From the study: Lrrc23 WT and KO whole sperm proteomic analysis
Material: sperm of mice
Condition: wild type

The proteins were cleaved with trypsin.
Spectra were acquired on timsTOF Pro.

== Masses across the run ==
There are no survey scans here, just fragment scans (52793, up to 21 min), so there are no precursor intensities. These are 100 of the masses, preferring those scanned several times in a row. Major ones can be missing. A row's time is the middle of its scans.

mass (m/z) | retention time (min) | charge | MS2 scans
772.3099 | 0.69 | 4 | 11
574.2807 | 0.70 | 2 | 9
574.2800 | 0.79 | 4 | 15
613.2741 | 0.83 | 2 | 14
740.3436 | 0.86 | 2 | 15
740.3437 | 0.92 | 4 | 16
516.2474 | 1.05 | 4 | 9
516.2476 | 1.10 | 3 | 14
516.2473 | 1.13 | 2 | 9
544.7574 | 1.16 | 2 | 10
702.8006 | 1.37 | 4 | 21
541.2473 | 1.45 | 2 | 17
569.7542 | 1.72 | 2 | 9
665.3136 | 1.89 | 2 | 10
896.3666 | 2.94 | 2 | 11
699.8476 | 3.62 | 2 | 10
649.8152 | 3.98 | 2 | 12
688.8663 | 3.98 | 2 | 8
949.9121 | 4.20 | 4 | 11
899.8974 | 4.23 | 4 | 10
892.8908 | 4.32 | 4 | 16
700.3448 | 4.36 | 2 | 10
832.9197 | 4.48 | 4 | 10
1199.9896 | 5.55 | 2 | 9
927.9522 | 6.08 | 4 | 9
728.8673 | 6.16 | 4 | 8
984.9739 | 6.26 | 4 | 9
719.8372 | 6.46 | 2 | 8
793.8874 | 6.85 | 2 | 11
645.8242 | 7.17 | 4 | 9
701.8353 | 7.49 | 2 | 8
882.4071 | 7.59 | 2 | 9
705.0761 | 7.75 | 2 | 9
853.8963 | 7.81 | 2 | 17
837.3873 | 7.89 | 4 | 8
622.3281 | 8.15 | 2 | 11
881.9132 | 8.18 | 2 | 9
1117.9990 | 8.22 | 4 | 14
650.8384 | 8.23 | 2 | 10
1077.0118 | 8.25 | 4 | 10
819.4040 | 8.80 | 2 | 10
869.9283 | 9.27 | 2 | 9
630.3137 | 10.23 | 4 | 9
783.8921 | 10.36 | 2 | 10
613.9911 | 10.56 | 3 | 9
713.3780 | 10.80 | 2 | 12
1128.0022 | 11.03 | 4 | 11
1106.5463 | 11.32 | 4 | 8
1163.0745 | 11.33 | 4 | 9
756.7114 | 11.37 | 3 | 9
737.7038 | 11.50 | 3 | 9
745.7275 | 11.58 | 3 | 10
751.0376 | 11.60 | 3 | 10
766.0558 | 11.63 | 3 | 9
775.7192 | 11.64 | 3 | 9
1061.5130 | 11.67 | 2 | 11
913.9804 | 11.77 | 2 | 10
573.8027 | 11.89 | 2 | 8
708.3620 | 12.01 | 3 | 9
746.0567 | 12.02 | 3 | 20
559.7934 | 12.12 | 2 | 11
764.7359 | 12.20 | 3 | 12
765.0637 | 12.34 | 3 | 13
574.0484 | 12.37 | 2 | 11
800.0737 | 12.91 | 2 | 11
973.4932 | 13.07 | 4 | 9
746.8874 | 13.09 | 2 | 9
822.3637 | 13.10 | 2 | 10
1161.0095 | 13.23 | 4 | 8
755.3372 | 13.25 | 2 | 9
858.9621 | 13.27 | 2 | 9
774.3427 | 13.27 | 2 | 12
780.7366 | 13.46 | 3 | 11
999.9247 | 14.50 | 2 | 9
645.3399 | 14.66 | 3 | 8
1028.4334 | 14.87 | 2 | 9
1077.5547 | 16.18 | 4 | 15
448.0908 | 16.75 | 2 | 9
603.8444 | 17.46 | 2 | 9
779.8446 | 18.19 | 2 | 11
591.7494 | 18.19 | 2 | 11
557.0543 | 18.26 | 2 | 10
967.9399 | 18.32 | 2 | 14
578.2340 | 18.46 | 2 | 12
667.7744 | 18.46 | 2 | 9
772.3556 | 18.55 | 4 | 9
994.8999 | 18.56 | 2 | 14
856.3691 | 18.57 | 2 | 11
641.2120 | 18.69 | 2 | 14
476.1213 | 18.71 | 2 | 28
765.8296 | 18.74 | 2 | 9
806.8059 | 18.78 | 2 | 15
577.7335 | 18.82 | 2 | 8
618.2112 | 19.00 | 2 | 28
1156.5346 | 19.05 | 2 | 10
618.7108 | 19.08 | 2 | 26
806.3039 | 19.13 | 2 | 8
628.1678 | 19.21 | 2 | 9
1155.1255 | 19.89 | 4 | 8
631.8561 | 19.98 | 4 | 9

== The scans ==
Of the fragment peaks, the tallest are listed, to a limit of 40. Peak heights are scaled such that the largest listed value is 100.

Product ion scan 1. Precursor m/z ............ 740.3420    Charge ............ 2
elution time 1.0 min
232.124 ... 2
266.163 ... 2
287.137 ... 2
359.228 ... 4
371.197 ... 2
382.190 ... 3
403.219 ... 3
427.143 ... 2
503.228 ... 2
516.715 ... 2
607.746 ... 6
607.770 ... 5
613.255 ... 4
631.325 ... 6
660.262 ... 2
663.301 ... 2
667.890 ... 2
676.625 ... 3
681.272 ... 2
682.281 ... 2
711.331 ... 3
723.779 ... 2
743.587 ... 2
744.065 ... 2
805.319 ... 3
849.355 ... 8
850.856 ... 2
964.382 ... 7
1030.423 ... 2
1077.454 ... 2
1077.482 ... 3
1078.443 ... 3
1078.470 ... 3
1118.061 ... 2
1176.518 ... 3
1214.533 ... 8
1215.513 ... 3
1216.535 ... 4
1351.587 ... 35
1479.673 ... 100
Matches:
- KHHLDGETEEER | firm
Source protein: Glutathione S-transferase Mu 1 (Gstm1, P10649)
Fragment matches: 663.30 (y5), 849.36 (y7), 964.38 (y8), 1077.48 (y9), 1214.53 (y10), 607.77 (y10 2+), 1351.59 (y11), 266.16 (b2), 403.22 (b3), 631.33 (b5), 1176.52 (b10), 287.14 (y2-NH3), 1479.67 (parent)

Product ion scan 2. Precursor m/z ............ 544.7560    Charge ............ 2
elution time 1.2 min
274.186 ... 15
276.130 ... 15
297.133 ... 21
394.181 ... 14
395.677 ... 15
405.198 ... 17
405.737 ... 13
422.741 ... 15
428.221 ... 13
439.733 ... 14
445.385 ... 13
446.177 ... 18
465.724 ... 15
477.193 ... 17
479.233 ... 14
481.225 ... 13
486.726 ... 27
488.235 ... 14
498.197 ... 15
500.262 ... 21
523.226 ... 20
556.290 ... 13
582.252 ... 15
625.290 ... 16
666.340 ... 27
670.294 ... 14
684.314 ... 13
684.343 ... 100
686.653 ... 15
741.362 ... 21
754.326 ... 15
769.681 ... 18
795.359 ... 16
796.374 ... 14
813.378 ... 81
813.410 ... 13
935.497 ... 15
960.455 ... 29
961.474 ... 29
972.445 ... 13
Matches:
- [Carbamidomethyl]-AFEGQAHSGK | speculative
Source protein: Solute carrier family 2, facilitated glucose transporter member 3 (Slc2a3, P32037), if the peptide is right
Fragment matches: 428.22 (y4), 684.34 (y7), 813.38 (y8), 960.46 (y9), 276.13 (b2), 666.34 (y7-H2O), 795.36 (y8-H2O), 796.37 (y8-NH3), 394.18 (int(GQAH))

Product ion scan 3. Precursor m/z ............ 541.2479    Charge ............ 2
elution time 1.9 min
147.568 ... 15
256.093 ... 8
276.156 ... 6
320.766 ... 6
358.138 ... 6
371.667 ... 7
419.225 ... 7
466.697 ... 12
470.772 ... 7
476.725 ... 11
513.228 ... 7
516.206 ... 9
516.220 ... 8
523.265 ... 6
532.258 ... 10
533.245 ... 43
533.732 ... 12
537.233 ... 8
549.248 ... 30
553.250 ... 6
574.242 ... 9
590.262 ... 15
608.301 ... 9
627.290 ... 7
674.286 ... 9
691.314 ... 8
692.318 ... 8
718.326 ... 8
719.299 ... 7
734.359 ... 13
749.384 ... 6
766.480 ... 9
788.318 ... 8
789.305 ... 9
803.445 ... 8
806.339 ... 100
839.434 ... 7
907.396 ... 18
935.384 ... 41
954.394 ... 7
Matches:
- RFNDGTDEK | firm
Source protein: ATP synthase F(1) complex subunit alpha, mitochondrial (Atp5f1a, Q03265)
Fragment matches: 276.16 (y2), 549.25 (y5), 533.25 (b4), 590.26 (b5), 691.31 (b6), 806.34 (b7), 935.38 (b8), 516.22 (b4-NH3), 674.29 (b6-NH3), 789.31 (b7-NH3)

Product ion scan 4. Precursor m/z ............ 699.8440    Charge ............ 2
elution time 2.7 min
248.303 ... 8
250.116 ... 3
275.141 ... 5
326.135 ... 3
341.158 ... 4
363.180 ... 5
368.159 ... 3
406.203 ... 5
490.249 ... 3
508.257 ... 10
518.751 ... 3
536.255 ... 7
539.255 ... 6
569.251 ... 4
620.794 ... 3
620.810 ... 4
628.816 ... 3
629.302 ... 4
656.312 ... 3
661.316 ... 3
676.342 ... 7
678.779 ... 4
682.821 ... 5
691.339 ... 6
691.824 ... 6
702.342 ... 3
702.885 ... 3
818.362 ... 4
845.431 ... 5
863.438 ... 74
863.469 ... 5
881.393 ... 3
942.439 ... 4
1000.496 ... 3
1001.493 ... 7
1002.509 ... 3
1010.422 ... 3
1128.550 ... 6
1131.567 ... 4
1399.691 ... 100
Matches:
- AAQQHPQAAASYR | fair
Source protein: RNA-binding protein 14 (Rbm14, Q8C2Q3), if the peptide is right
Fragment matches: 863.44 (y8), 1000.50 (y9), 1128.55 (y10), 628.82 (y11 2+), 536.26 (b5), 845.43 (y8-H2O), 691.34 (parent-NH3 2+), 363.18 (int(QHP))

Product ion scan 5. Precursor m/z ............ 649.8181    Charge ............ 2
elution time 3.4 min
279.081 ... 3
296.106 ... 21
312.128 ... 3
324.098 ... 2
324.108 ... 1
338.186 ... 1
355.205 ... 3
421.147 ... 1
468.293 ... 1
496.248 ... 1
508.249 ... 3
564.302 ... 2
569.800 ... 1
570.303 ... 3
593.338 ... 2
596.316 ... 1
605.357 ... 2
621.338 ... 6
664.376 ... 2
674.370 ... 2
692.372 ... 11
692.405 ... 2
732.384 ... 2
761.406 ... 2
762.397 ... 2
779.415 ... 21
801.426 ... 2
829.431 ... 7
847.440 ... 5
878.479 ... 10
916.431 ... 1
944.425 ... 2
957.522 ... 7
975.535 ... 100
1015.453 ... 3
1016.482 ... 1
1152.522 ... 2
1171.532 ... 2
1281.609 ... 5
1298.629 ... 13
Matches:
- C[Carbamidomethyl]YPVSSHLAHK | firm
Source protein: Adenylate kinase 9 (Ak9, G3UYQ4)
Fragment matches: 355.21 (y3), 468.29 (y4), 605.36 (y5), 692.37 (y6), 779.42 (y7), 878.48 (y8), 975.54 (y9), 569.80 (y10 2+), 324.10 (b2), 421.15 (b3), 944.43 (b8), 1015.45 (b9), 1152.52 (b10), 338.19 (y3-NH3), 674.37 (y6-H2O), 761.41 (y7-H2O), 762.40 (y7-NH3), 957.52 (y9-H2O), 296.11 (a2), 916.43 (a8), 1298.63 (parent), 312.13 (int(SSH)), 508.25 (int(PVSSH))

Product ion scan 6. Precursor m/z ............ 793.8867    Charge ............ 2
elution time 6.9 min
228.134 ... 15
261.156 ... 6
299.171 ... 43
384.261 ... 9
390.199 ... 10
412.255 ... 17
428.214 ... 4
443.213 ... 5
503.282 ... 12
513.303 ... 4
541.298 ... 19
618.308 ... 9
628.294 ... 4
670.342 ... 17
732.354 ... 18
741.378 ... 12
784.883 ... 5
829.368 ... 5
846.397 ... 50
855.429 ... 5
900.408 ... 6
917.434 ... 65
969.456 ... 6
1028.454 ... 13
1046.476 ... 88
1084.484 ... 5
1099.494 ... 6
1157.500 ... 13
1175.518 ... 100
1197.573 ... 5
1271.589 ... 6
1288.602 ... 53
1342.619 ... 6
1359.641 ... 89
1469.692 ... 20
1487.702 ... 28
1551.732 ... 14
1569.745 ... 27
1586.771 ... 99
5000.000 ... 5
Matches:
- VQALEEANNDLENK | firm
Source protein: Keratin, type I cytoskeletal 9 (KRT9, P35527, Homo sapiens) (or a close relative), a common contaminant
Fragment matches: 261.16 (y2), 390.20 (y3), 503.28 (y4), 618.31 (y5), 732.35 (y6), 846.40 (y7), 917.43 (y8), 1046.48 (y9), 1175.52 (y10), 1288.60 (y11), 1359.64 (y12), 1487.70 (y13), 228.13 (b2), 299.17 (b3), 412.26 (b4), 541.30 (b5), 670.34 (b6), 741.38 (b7), 855.43 (b8), 969.46 (b9), 1084.48 (b10), 1197.57 (b11), 829.37 (y7-NH3), 900.41 (y8-NH3), 1157.50 (y10-H2O), 1342.62 (y12-NH3), 1469.69 (y13-H2O), 384.26 (a4), 513.30 (a5), 784.88 (parent-H2O 2+), 1586.77 (parent), 443.21 (int(ALEE))

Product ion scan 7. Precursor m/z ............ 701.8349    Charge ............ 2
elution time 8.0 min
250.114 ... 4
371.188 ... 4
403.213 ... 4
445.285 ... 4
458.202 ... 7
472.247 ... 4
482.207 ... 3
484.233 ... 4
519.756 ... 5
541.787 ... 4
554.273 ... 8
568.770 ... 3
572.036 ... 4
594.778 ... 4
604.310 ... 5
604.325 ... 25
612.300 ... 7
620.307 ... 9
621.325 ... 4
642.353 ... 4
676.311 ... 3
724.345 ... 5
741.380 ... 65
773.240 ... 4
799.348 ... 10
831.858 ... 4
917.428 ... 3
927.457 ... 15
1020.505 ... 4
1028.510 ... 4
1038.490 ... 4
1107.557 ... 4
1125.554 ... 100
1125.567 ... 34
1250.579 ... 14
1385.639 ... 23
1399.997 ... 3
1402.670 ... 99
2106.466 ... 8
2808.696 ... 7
Matches:
- YNPTWHC[Carbamidomethyl]IVGR | firm
Source protein: Dynein light chain 1, cytoplasmic (Dynll1, P63168) (or a close relative)
Fragment matches: 604.33 (y5), 741.38 (y6), 371.19 (y6 2+), 927.46 (y7), 1028.51 (y8), 1125.57 (y9), 620.31 (y10 2+), 799.35 (b6), 724.35 (y6-NH3), 1107.56 (y9-H2O), 554.27 (y9-H2O 2+), 458.20 (b4-H2O), 250.11 (a2), 1402.67 (parent)

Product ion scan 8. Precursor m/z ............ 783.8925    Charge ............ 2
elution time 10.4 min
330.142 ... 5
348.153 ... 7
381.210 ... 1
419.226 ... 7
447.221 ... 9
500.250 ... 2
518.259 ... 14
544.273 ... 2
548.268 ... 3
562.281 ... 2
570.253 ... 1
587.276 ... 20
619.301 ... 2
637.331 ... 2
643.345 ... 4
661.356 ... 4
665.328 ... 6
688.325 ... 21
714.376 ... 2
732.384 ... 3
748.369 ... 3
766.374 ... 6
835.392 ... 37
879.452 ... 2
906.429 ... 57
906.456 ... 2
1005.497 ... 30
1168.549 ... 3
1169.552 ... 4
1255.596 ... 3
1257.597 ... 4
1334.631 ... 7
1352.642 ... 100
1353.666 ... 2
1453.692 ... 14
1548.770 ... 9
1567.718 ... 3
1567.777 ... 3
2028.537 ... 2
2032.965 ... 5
Matches:
- ITPSYVAFTPEGER | firm
Source protein: Endoplasmic reticulum chaperone BiP (Hspa5, P20029)
Fragment matches: 587.28 (y5), 688.33 (y6), 835.39 (y7), 906.43 (y8), 1005.50 (y9), 1168.55 (y10), 1255.60 (y11), 1352.64 (y12), 1453.69 (y13), 562.28 (b5), 661.36 (b6), 732.38 (b7), 879.45 (b8), 570.25 (y5-NH3), 619.30 (y11-H2O 2+), 1334.63 (y12-H2O), 381.21 (b4-H2O), 544.27 (b5-H2O), 643.35 (b6-H2O), 714.38 (b7-H2O), 330.14 (int(PSY-H2O)), 348.15 (int(PSY)), 419.23 (int(VAFT)), 447.22 (int(PSYV)), 518.26 (int(PSYVA)), 665.33 (int(PSYVAF)), 1169.55 (y10 isotope)

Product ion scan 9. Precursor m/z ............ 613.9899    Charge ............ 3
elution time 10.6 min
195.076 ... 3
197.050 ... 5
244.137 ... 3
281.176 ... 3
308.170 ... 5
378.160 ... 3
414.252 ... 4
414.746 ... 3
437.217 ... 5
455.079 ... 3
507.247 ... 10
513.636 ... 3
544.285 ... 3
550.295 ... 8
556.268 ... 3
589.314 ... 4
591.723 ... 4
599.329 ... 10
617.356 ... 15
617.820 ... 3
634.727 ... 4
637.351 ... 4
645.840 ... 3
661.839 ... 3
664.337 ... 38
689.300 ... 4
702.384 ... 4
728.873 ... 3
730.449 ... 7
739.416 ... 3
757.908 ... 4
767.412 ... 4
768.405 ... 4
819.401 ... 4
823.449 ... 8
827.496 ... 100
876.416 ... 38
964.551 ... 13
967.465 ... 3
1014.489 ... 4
Matches:
- [Carbamidomethyl]-HLEINPDHPIVETLR | fair
- H[Carbamidomethyl]LEINPDHPIVETLR | speculative
The doubt is over which residue is modified.
Source protein: Heat shock protein HSP 90-beta (Hsp90ab1, P11499)
Fragment matches for the leading candidate: 617.36 (y5), 730.45 (y6), 827.50 (y7), 414.25 (y7 2+), 964.55 (y8), 645.84 (y11 2+), 702.38 (y12 2+), 823.45 (y14 2+), 308.17 (b2), 437.22 (b3), 550.30 (b4), 664.34 (b5), 876.42 (b7), 507.25 (b8 2+), 661.84 (b11 2+), 757.91 (y13-H2O 2+)

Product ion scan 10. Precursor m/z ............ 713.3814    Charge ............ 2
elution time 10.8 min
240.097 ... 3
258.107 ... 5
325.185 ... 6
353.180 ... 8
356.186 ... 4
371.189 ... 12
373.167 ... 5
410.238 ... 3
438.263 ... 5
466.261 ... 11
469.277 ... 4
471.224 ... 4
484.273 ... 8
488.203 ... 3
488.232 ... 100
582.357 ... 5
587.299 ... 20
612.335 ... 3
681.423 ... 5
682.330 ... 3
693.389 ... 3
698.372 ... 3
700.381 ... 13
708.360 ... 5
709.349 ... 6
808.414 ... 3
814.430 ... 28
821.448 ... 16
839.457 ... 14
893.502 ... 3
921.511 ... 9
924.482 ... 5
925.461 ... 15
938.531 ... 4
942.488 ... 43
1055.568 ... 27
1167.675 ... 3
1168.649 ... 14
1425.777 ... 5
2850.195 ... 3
Matches:
- EQLIQNLVPEDK | firm
Source protein: L-lactate dehydrogenase C chain (Ldhc, P00342)
Fragment matches: 488.23 (y4), 587.30 (y5), 700.38 (y6), 814.43 (y7), 942.49 (y8), 1055.57 (y9), 1168.65 (y10), 258.11 (b2), 371.19 (b3), 484.27 (b4), 612.34 (b5), 839.46 (b7), 938.53 (b8), 373.17 (y3-H2O), 924.48 (y8-H2O), 925.46 (y8-NH3), 240.10 (b2-H2O), 353.18 (b3-H2O), 466.26 (b4-H2O), 708.36 (b6-H2O), 709.35 (b6-NH3), 821.45 (b7-H2O), 469.28 (int(LIQN))

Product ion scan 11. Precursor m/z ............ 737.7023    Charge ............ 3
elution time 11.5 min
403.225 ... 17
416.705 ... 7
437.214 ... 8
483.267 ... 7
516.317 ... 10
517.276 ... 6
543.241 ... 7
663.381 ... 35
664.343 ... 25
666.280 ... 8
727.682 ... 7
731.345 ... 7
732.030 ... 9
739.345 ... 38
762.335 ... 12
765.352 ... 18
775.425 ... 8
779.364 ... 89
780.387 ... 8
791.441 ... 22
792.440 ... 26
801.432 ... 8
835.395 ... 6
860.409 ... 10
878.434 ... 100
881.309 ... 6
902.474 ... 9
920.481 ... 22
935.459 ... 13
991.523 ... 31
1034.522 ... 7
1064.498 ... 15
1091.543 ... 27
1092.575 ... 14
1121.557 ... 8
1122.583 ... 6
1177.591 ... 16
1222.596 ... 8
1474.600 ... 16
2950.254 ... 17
Matches:
- LGEHNIDVLEGNEQFINAAK | firm
Source protein: Trypsin (P00761, Sus scrofa), a common contaminant
Fragment matches: 403.23 (y4), 516.32 (y5), 663.38 (y6), 791.44 (y7), 920.48 (y8), 1034.52 (y9), 1091.54 (y10), 437.21 (b4), 664.34 (b6), 779.36 (b7), 878.43 (b8), 991.52 (b9), 1177.59 (b11), 902.47 (y8-H2O), 762.34 (b7-NH3), 732.03 (parent-NH3 3+)

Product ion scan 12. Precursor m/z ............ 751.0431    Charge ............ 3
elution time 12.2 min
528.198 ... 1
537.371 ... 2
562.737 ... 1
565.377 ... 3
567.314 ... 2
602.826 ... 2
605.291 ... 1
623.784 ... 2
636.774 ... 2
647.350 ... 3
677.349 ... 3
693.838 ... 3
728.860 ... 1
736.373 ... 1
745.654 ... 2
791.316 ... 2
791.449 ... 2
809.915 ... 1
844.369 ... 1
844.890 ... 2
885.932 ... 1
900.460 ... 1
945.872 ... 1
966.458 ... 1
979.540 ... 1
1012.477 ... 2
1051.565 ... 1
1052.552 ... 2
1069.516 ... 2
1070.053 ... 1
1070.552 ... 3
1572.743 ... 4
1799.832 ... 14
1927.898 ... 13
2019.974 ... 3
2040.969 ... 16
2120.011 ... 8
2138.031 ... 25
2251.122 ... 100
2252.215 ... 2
Matches:
- LPLQLDDAIRPEVEGEEDGR | good
Source protein: Aspartate--tRNA ligase, cytoplasmic (Dars1, Q922B2)
Fragment matches: 791.32 (y7), 728.86 (y13 2+), 1799.83 (y16), 1927.90 (y17), 2040.97 (y18), 2138.03 (y19), 1069.52 (y19 2+), 565.38 (b5), 979.54 (b9), 2019.97 (b18), 1012.48 (y18-NH3 2+), 2120.01 (y19-H2O), 537.37 (a5), 2251.12 (parent), 567.31 (int(PLQLD))

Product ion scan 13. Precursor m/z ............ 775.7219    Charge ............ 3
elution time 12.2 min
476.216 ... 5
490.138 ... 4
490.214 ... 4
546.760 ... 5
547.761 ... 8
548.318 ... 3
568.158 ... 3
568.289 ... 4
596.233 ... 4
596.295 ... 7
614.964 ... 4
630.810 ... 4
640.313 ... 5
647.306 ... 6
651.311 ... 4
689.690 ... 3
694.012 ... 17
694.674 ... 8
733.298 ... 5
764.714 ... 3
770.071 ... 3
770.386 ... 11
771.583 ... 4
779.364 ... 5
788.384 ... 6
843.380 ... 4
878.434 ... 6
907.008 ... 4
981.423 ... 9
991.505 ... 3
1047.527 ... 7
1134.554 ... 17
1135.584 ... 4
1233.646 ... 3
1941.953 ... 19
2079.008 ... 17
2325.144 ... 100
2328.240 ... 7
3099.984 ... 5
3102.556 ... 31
Matches:
- FVHSENQHLVSPEALDFLDK | good
Source protein: Casein kinase II subunit alpha (Csnk2a1, Q60737)
Fragment matches: 1047.53 (y9), 1134.55 (y10), 1233.65 (y11), 1941.95 (y17), 2079.01 (y18), 490.21 (b8 2+), 546.76 (b9 2+), 596.30 (b10 2+), 788.38 (b14 2+), 630.81 (b11-H2O 2+), 779.36 (b14-H2O 2+), 2325.14 (parent)

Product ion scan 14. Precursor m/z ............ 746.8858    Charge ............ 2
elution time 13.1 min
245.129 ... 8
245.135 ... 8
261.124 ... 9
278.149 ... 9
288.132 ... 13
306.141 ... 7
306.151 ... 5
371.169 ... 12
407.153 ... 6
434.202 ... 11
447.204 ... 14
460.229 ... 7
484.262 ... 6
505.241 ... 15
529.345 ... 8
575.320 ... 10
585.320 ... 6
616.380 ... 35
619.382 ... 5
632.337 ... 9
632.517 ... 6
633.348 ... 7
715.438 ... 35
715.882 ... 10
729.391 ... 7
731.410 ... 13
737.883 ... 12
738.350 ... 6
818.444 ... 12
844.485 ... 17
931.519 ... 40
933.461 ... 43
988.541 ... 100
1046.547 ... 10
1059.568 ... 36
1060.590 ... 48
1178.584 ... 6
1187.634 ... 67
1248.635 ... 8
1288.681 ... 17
Matches:
- LMAMIDSVGPMTVK | firm
Source protein: Testis-expressed protein 101 (Tex101, Q9JMI7)
Fragment matches: 575.32 (y5), 632.34 (y6), 731.41 (y7), 818.44 (y8), 933.46 (y9), 1046.55 (y10), 1248.64 (y12), 245.13 (b2), 447.20 (b4), 737.88 (parent-H2O 2+), 738.35 (parent-NH3 2+)

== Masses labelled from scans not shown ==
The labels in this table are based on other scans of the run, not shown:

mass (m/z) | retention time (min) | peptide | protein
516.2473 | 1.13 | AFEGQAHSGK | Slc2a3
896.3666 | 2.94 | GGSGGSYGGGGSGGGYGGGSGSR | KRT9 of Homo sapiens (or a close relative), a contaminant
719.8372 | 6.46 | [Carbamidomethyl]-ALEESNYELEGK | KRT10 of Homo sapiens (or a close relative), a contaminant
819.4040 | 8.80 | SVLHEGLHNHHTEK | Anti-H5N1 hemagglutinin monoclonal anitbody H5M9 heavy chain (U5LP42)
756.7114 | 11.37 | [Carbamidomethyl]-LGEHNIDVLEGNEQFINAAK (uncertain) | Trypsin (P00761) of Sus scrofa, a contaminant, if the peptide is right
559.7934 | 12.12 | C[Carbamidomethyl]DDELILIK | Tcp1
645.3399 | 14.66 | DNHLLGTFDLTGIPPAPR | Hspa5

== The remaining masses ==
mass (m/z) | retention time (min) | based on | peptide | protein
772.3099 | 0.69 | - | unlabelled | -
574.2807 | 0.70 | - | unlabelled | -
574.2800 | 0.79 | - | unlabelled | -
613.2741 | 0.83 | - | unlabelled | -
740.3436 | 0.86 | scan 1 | KHHLDGETEEER | Gstm1
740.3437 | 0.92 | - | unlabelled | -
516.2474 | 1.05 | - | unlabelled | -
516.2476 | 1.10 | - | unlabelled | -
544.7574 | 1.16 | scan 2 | [Carbamidomethyl]-AFEGQAHSGK (only a guess) | Slc2a3, if the peptide is right
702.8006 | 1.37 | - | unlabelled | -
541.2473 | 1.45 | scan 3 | RFNDGTDEK | Atp5f1a
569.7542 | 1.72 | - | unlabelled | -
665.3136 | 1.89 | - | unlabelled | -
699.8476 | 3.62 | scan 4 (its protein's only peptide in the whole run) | AAQQHPQAAASYR (uncertain) | Rbm14, if the peptide is right (rests on one peptide)
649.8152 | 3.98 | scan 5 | C[Carbamidomethyl]YPVSSHLAHK | Ak9
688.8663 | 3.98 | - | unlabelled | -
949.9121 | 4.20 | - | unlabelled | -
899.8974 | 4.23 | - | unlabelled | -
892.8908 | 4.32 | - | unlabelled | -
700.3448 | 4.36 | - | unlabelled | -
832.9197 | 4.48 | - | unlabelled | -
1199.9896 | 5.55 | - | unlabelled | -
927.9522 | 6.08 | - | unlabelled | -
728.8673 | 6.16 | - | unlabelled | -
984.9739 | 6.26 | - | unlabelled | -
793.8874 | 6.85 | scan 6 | VQALEEANNDLENK | KRT9 of Homo sapiens (or a close relative), a contaminant
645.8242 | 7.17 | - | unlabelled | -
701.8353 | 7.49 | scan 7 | YNPTWHC[Carbamidomethyl]IVGR | Dynll1 (or a close relative)
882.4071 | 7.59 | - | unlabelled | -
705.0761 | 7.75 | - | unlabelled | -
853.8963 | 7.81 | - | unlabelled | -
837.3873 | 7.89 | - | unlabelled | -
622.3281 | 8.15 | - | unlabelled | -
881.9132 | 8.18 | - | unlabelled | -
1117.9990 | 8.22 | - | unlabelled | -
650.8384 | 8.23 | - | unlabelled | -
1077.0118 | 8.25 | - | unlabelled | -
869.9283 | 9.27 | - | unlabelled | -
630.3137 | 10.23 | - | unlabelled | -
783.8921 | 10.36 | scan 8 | ITPSYVAFTPEGER | Hspa5
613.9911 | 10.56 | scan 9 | [Carbamidomethyl]-HLEINPDHPIVETLR (site uncertain) | Hsp90ab1
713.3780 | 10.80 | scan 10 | EQLIQNLVPEDK | Ldhc
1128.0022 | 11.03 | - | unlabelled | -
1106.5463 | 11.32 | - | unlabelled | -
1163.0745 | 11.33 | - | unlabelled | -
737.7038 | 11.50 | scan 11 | LGEHNIDVLEGNEQFINAAK | Trypsin (P00761) of Sus scrofa, a contaminant
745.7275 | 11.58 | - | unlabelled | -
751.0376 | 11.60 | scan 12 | LPLQLDDAIRPEVEGEEDGR | Dars1
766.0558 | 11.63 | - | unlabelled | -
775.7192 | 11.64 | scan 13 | FVHSENQHLVSPEALDFLDK | Csnk2a1
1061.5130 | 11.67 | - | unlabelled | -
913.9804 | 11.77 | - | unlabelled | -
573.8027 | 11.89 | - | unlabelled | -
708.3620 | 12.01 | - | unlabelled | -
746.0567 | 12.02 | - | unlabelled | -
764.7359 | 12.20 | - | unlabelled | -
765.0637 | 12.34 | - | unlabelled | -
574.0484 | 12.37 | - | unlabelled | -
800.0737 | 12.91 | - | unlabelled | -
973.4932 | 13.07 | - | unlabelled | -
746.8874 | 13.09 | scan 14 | LMAMIDSVGPMTVK | Tex101
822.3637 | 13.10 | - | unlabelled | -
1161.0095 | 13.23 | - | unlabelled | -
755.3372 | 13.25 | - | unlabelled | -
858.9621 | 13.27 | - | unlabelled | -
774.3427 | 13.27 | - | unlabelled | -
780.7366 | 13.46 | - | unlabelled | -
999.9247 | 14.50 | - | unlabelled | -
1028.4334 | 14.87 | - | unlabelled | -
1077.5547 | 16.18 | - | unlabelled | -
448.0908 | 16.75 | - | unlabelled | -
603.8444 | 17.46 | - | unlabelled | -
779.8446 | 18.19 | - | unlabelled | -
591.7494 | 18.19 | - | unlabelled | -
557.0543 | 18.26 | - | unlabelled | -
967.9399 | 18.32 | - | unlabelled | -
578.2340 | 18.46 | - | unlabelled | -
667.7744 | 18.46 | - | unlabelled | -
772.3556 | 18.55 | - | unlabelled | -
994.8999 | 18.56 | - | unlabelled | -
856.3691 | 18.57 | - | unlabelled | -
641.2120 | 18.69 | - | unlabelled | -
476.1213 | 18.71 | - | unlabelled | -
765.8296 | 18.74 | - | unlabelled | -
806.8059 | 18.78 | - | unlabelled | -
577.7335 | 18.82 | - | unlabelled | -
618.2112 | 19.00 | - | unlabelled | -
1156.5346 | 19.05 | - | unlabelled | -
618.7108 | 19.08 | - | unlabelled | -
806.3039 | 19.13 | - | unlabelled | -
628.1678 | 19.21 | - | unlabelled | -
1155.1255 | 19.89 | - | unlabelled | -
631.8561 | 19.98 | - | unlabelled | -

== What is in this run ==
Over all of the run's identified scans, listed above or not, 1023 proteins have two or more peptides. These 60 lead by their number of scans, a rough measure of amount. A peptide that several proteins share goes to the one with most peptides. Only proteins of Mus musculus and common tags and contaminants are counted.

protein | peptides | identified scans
Leucine-rich repeat-containing protein 23 (Lrrc23, O35125) | 51 | 196
Adenylate kinase 9 (Ak9, G3UYQ4) | 56 | 151
Keratin, type II cytoskeletal 1 (KRT1, P04264, Homo sapiens), a common contaminant | 52 | 149
Endoplasmic reticulum chaperone BiP (Hspa5, P20029) | 32 | 108
Heat shock-related 70 kDa protein 2 (Hspa2, P17156) | 31 | 95
Trypsin (P00761, Sus scrofa), a common contaminant | 21 | 89
Heat shock protein HSP 90-alpha (Hsp90aa1, P07901) | 38 | 86
Transitional endoplasmic reticulum ATPase (Vcp, Q01853) | 37 | 80
Anti-H5N1 hemagglutinin monoclonal anitbody H5M9 heavy chain (U5LP42) | 33 | 80
L-lactate dehydrogenase C chain (Ldhc, P00342) | 24 | 78
Keratin, type I cytoskeletal 9 (KRT9, P35527, Homo sapiens), a common contaminant | 27 | 75
Keratin, type I cytoskeletal 10 (KRT10, P13645, Homo sapiens), a common contaminant | 27 | 60
Albumin (ALB, P02769, Bos taurus), a common contaminant | 26 | 59
Heat shock 70 kDa protein 4L (Hspa4l, P48722) | 25 | 57
Actin, cytoplasmic 2 (Actg1, P63260) | 17 | 57
Myosin-11 (Myh11, O08638) | 29 | 53
Clathrin heavy chain 1 (Cltc, Q68FD5) | 25 | 51
Tubulin beta-5 chain (Tubb5, P99024) | 19 | 51
Tubulin alpha-1A chain (Tuba1a, P68369) (or a close relative) | 14 | 50
Albumin (Alb, P07724) | 15 | 48
Heat shock protein HSP 90-beta (Hsp90ab1, P11499) | 18 | 46
Stress-70 protein, mitochondrial (Hspa9, P38647) | 19 | 44
LanC-like protein 2 (Lancl2, Q9JJK2) | 18 | 42
Endoplasmin (Hsp90b1, P08113) | 14 | 42
Cullin-associated NEDD8-dissociated protein 1 (Cand1, Q6ZQ38) | 18 | 41
Importin-5 (Ipo5, Q8BKC5) | 21 | 40
T-complex protein 1 subunit gamma (Cct3, P80318) | 17 | 38
A-kinase anchor protein 12 (Akap12, Q9WTQ5) | 21 | 36
Protein disulfide-isomerase A3 (Pdia3, P27773) | 19 | 36
Heat shock cognate 71 kDa protein (Hspa8, P63017) | 12 | 36
T-complex protein 1 subunit theta (Cct8, P42932) | 16 | 35
T-complex protein 1 subunit alpha (Tcp1, P11983) | 15 | 35
Calnexin (Canx, P35564) | 18 | 34
Hemoglobin subunit beta-1 (Hbb-b1, P02088) | 15 | 33
Elongation factor 1-alpha 1 (Eef1a1, P10126) | 13 | 33
Glutathione S-transferase Mu 1 (Gstm1, P10649) | 8 | 33
60 kDa heat shock protein, mitochondrial (Hspd1, P63038) | 7 | 32
Ig-like domain-containing protein (Q9D8L4) | 18 | 31
ATP synthase F(1) complex catalytic subunit beta, mitochondrial (Atp5f1b, P56480) | 17 | 31
Calreticulin (Calr, P14211) | 15 | 31
Hypoxia up-regulated protein 1 (Hyou1, Q9JKR6) | 14 | 29
14-3-3 protein epsilon (Ywhae, P62259) | 11 | 29
T-complex protein 1 subunit delta (Cct4, P80315) | 11 | 29
MAb 31C6 light chain (LC, A0A0B6VQ20) | 14 | 28
Dihydrolipoyllysine-residue acetyltransferase component of pyruvate dehydrogenase complex, mitochondrial (Dlat, Q8BMF4) | 8 | 28
Myosin-10 (Myh10, Q61879) | 21 | 27
Aldehyde dehydrogenase 1A1 (Aldh1a1, P24549) | 15 | 27
Glutathione S-transferase Mu 2 (Gstm2, P15626) | 14 | 27
Calmegin (Clgn, P52194) | 12 | 27
T-complex protein 1 subunit beta (Cct2, P80314) | 16 | 26
Aldehyde dehydrogenase, mitochondrial (Aldh2, P47738) | 11 | 26
Heat shock 70 kDa protein 4 (Hspa4, Q61316) | 17 | 25
Albumin (ALB, P02768, Homo sapiens), a common contaminant | 15 | 25
T-complex protein 1 subunit eta (Cct7, P80313) | 14 | 25
Keratin, type II cytoskeletal 2 epidermal (KRT2, P35908, Homo sapiens), a common contaminant | 14 | 25
T-complex protein 1 subunit epsilon (Cct5, P80316) | 13 | 25
Keratin, type II cytoskeletal 6A (KRT6A, P02538, Homo sapiens), a common contaminant | 12 | 25
Fatty acid synthase (Fasn, P19096) | 16 | 24
Adenylate kinase 7 (Ak7, Q9D2H2) | 15 | 24
26S proteasome non-ATPase regulatory subunit 2 (Psmd2, Q8VDM4) | 14 | 24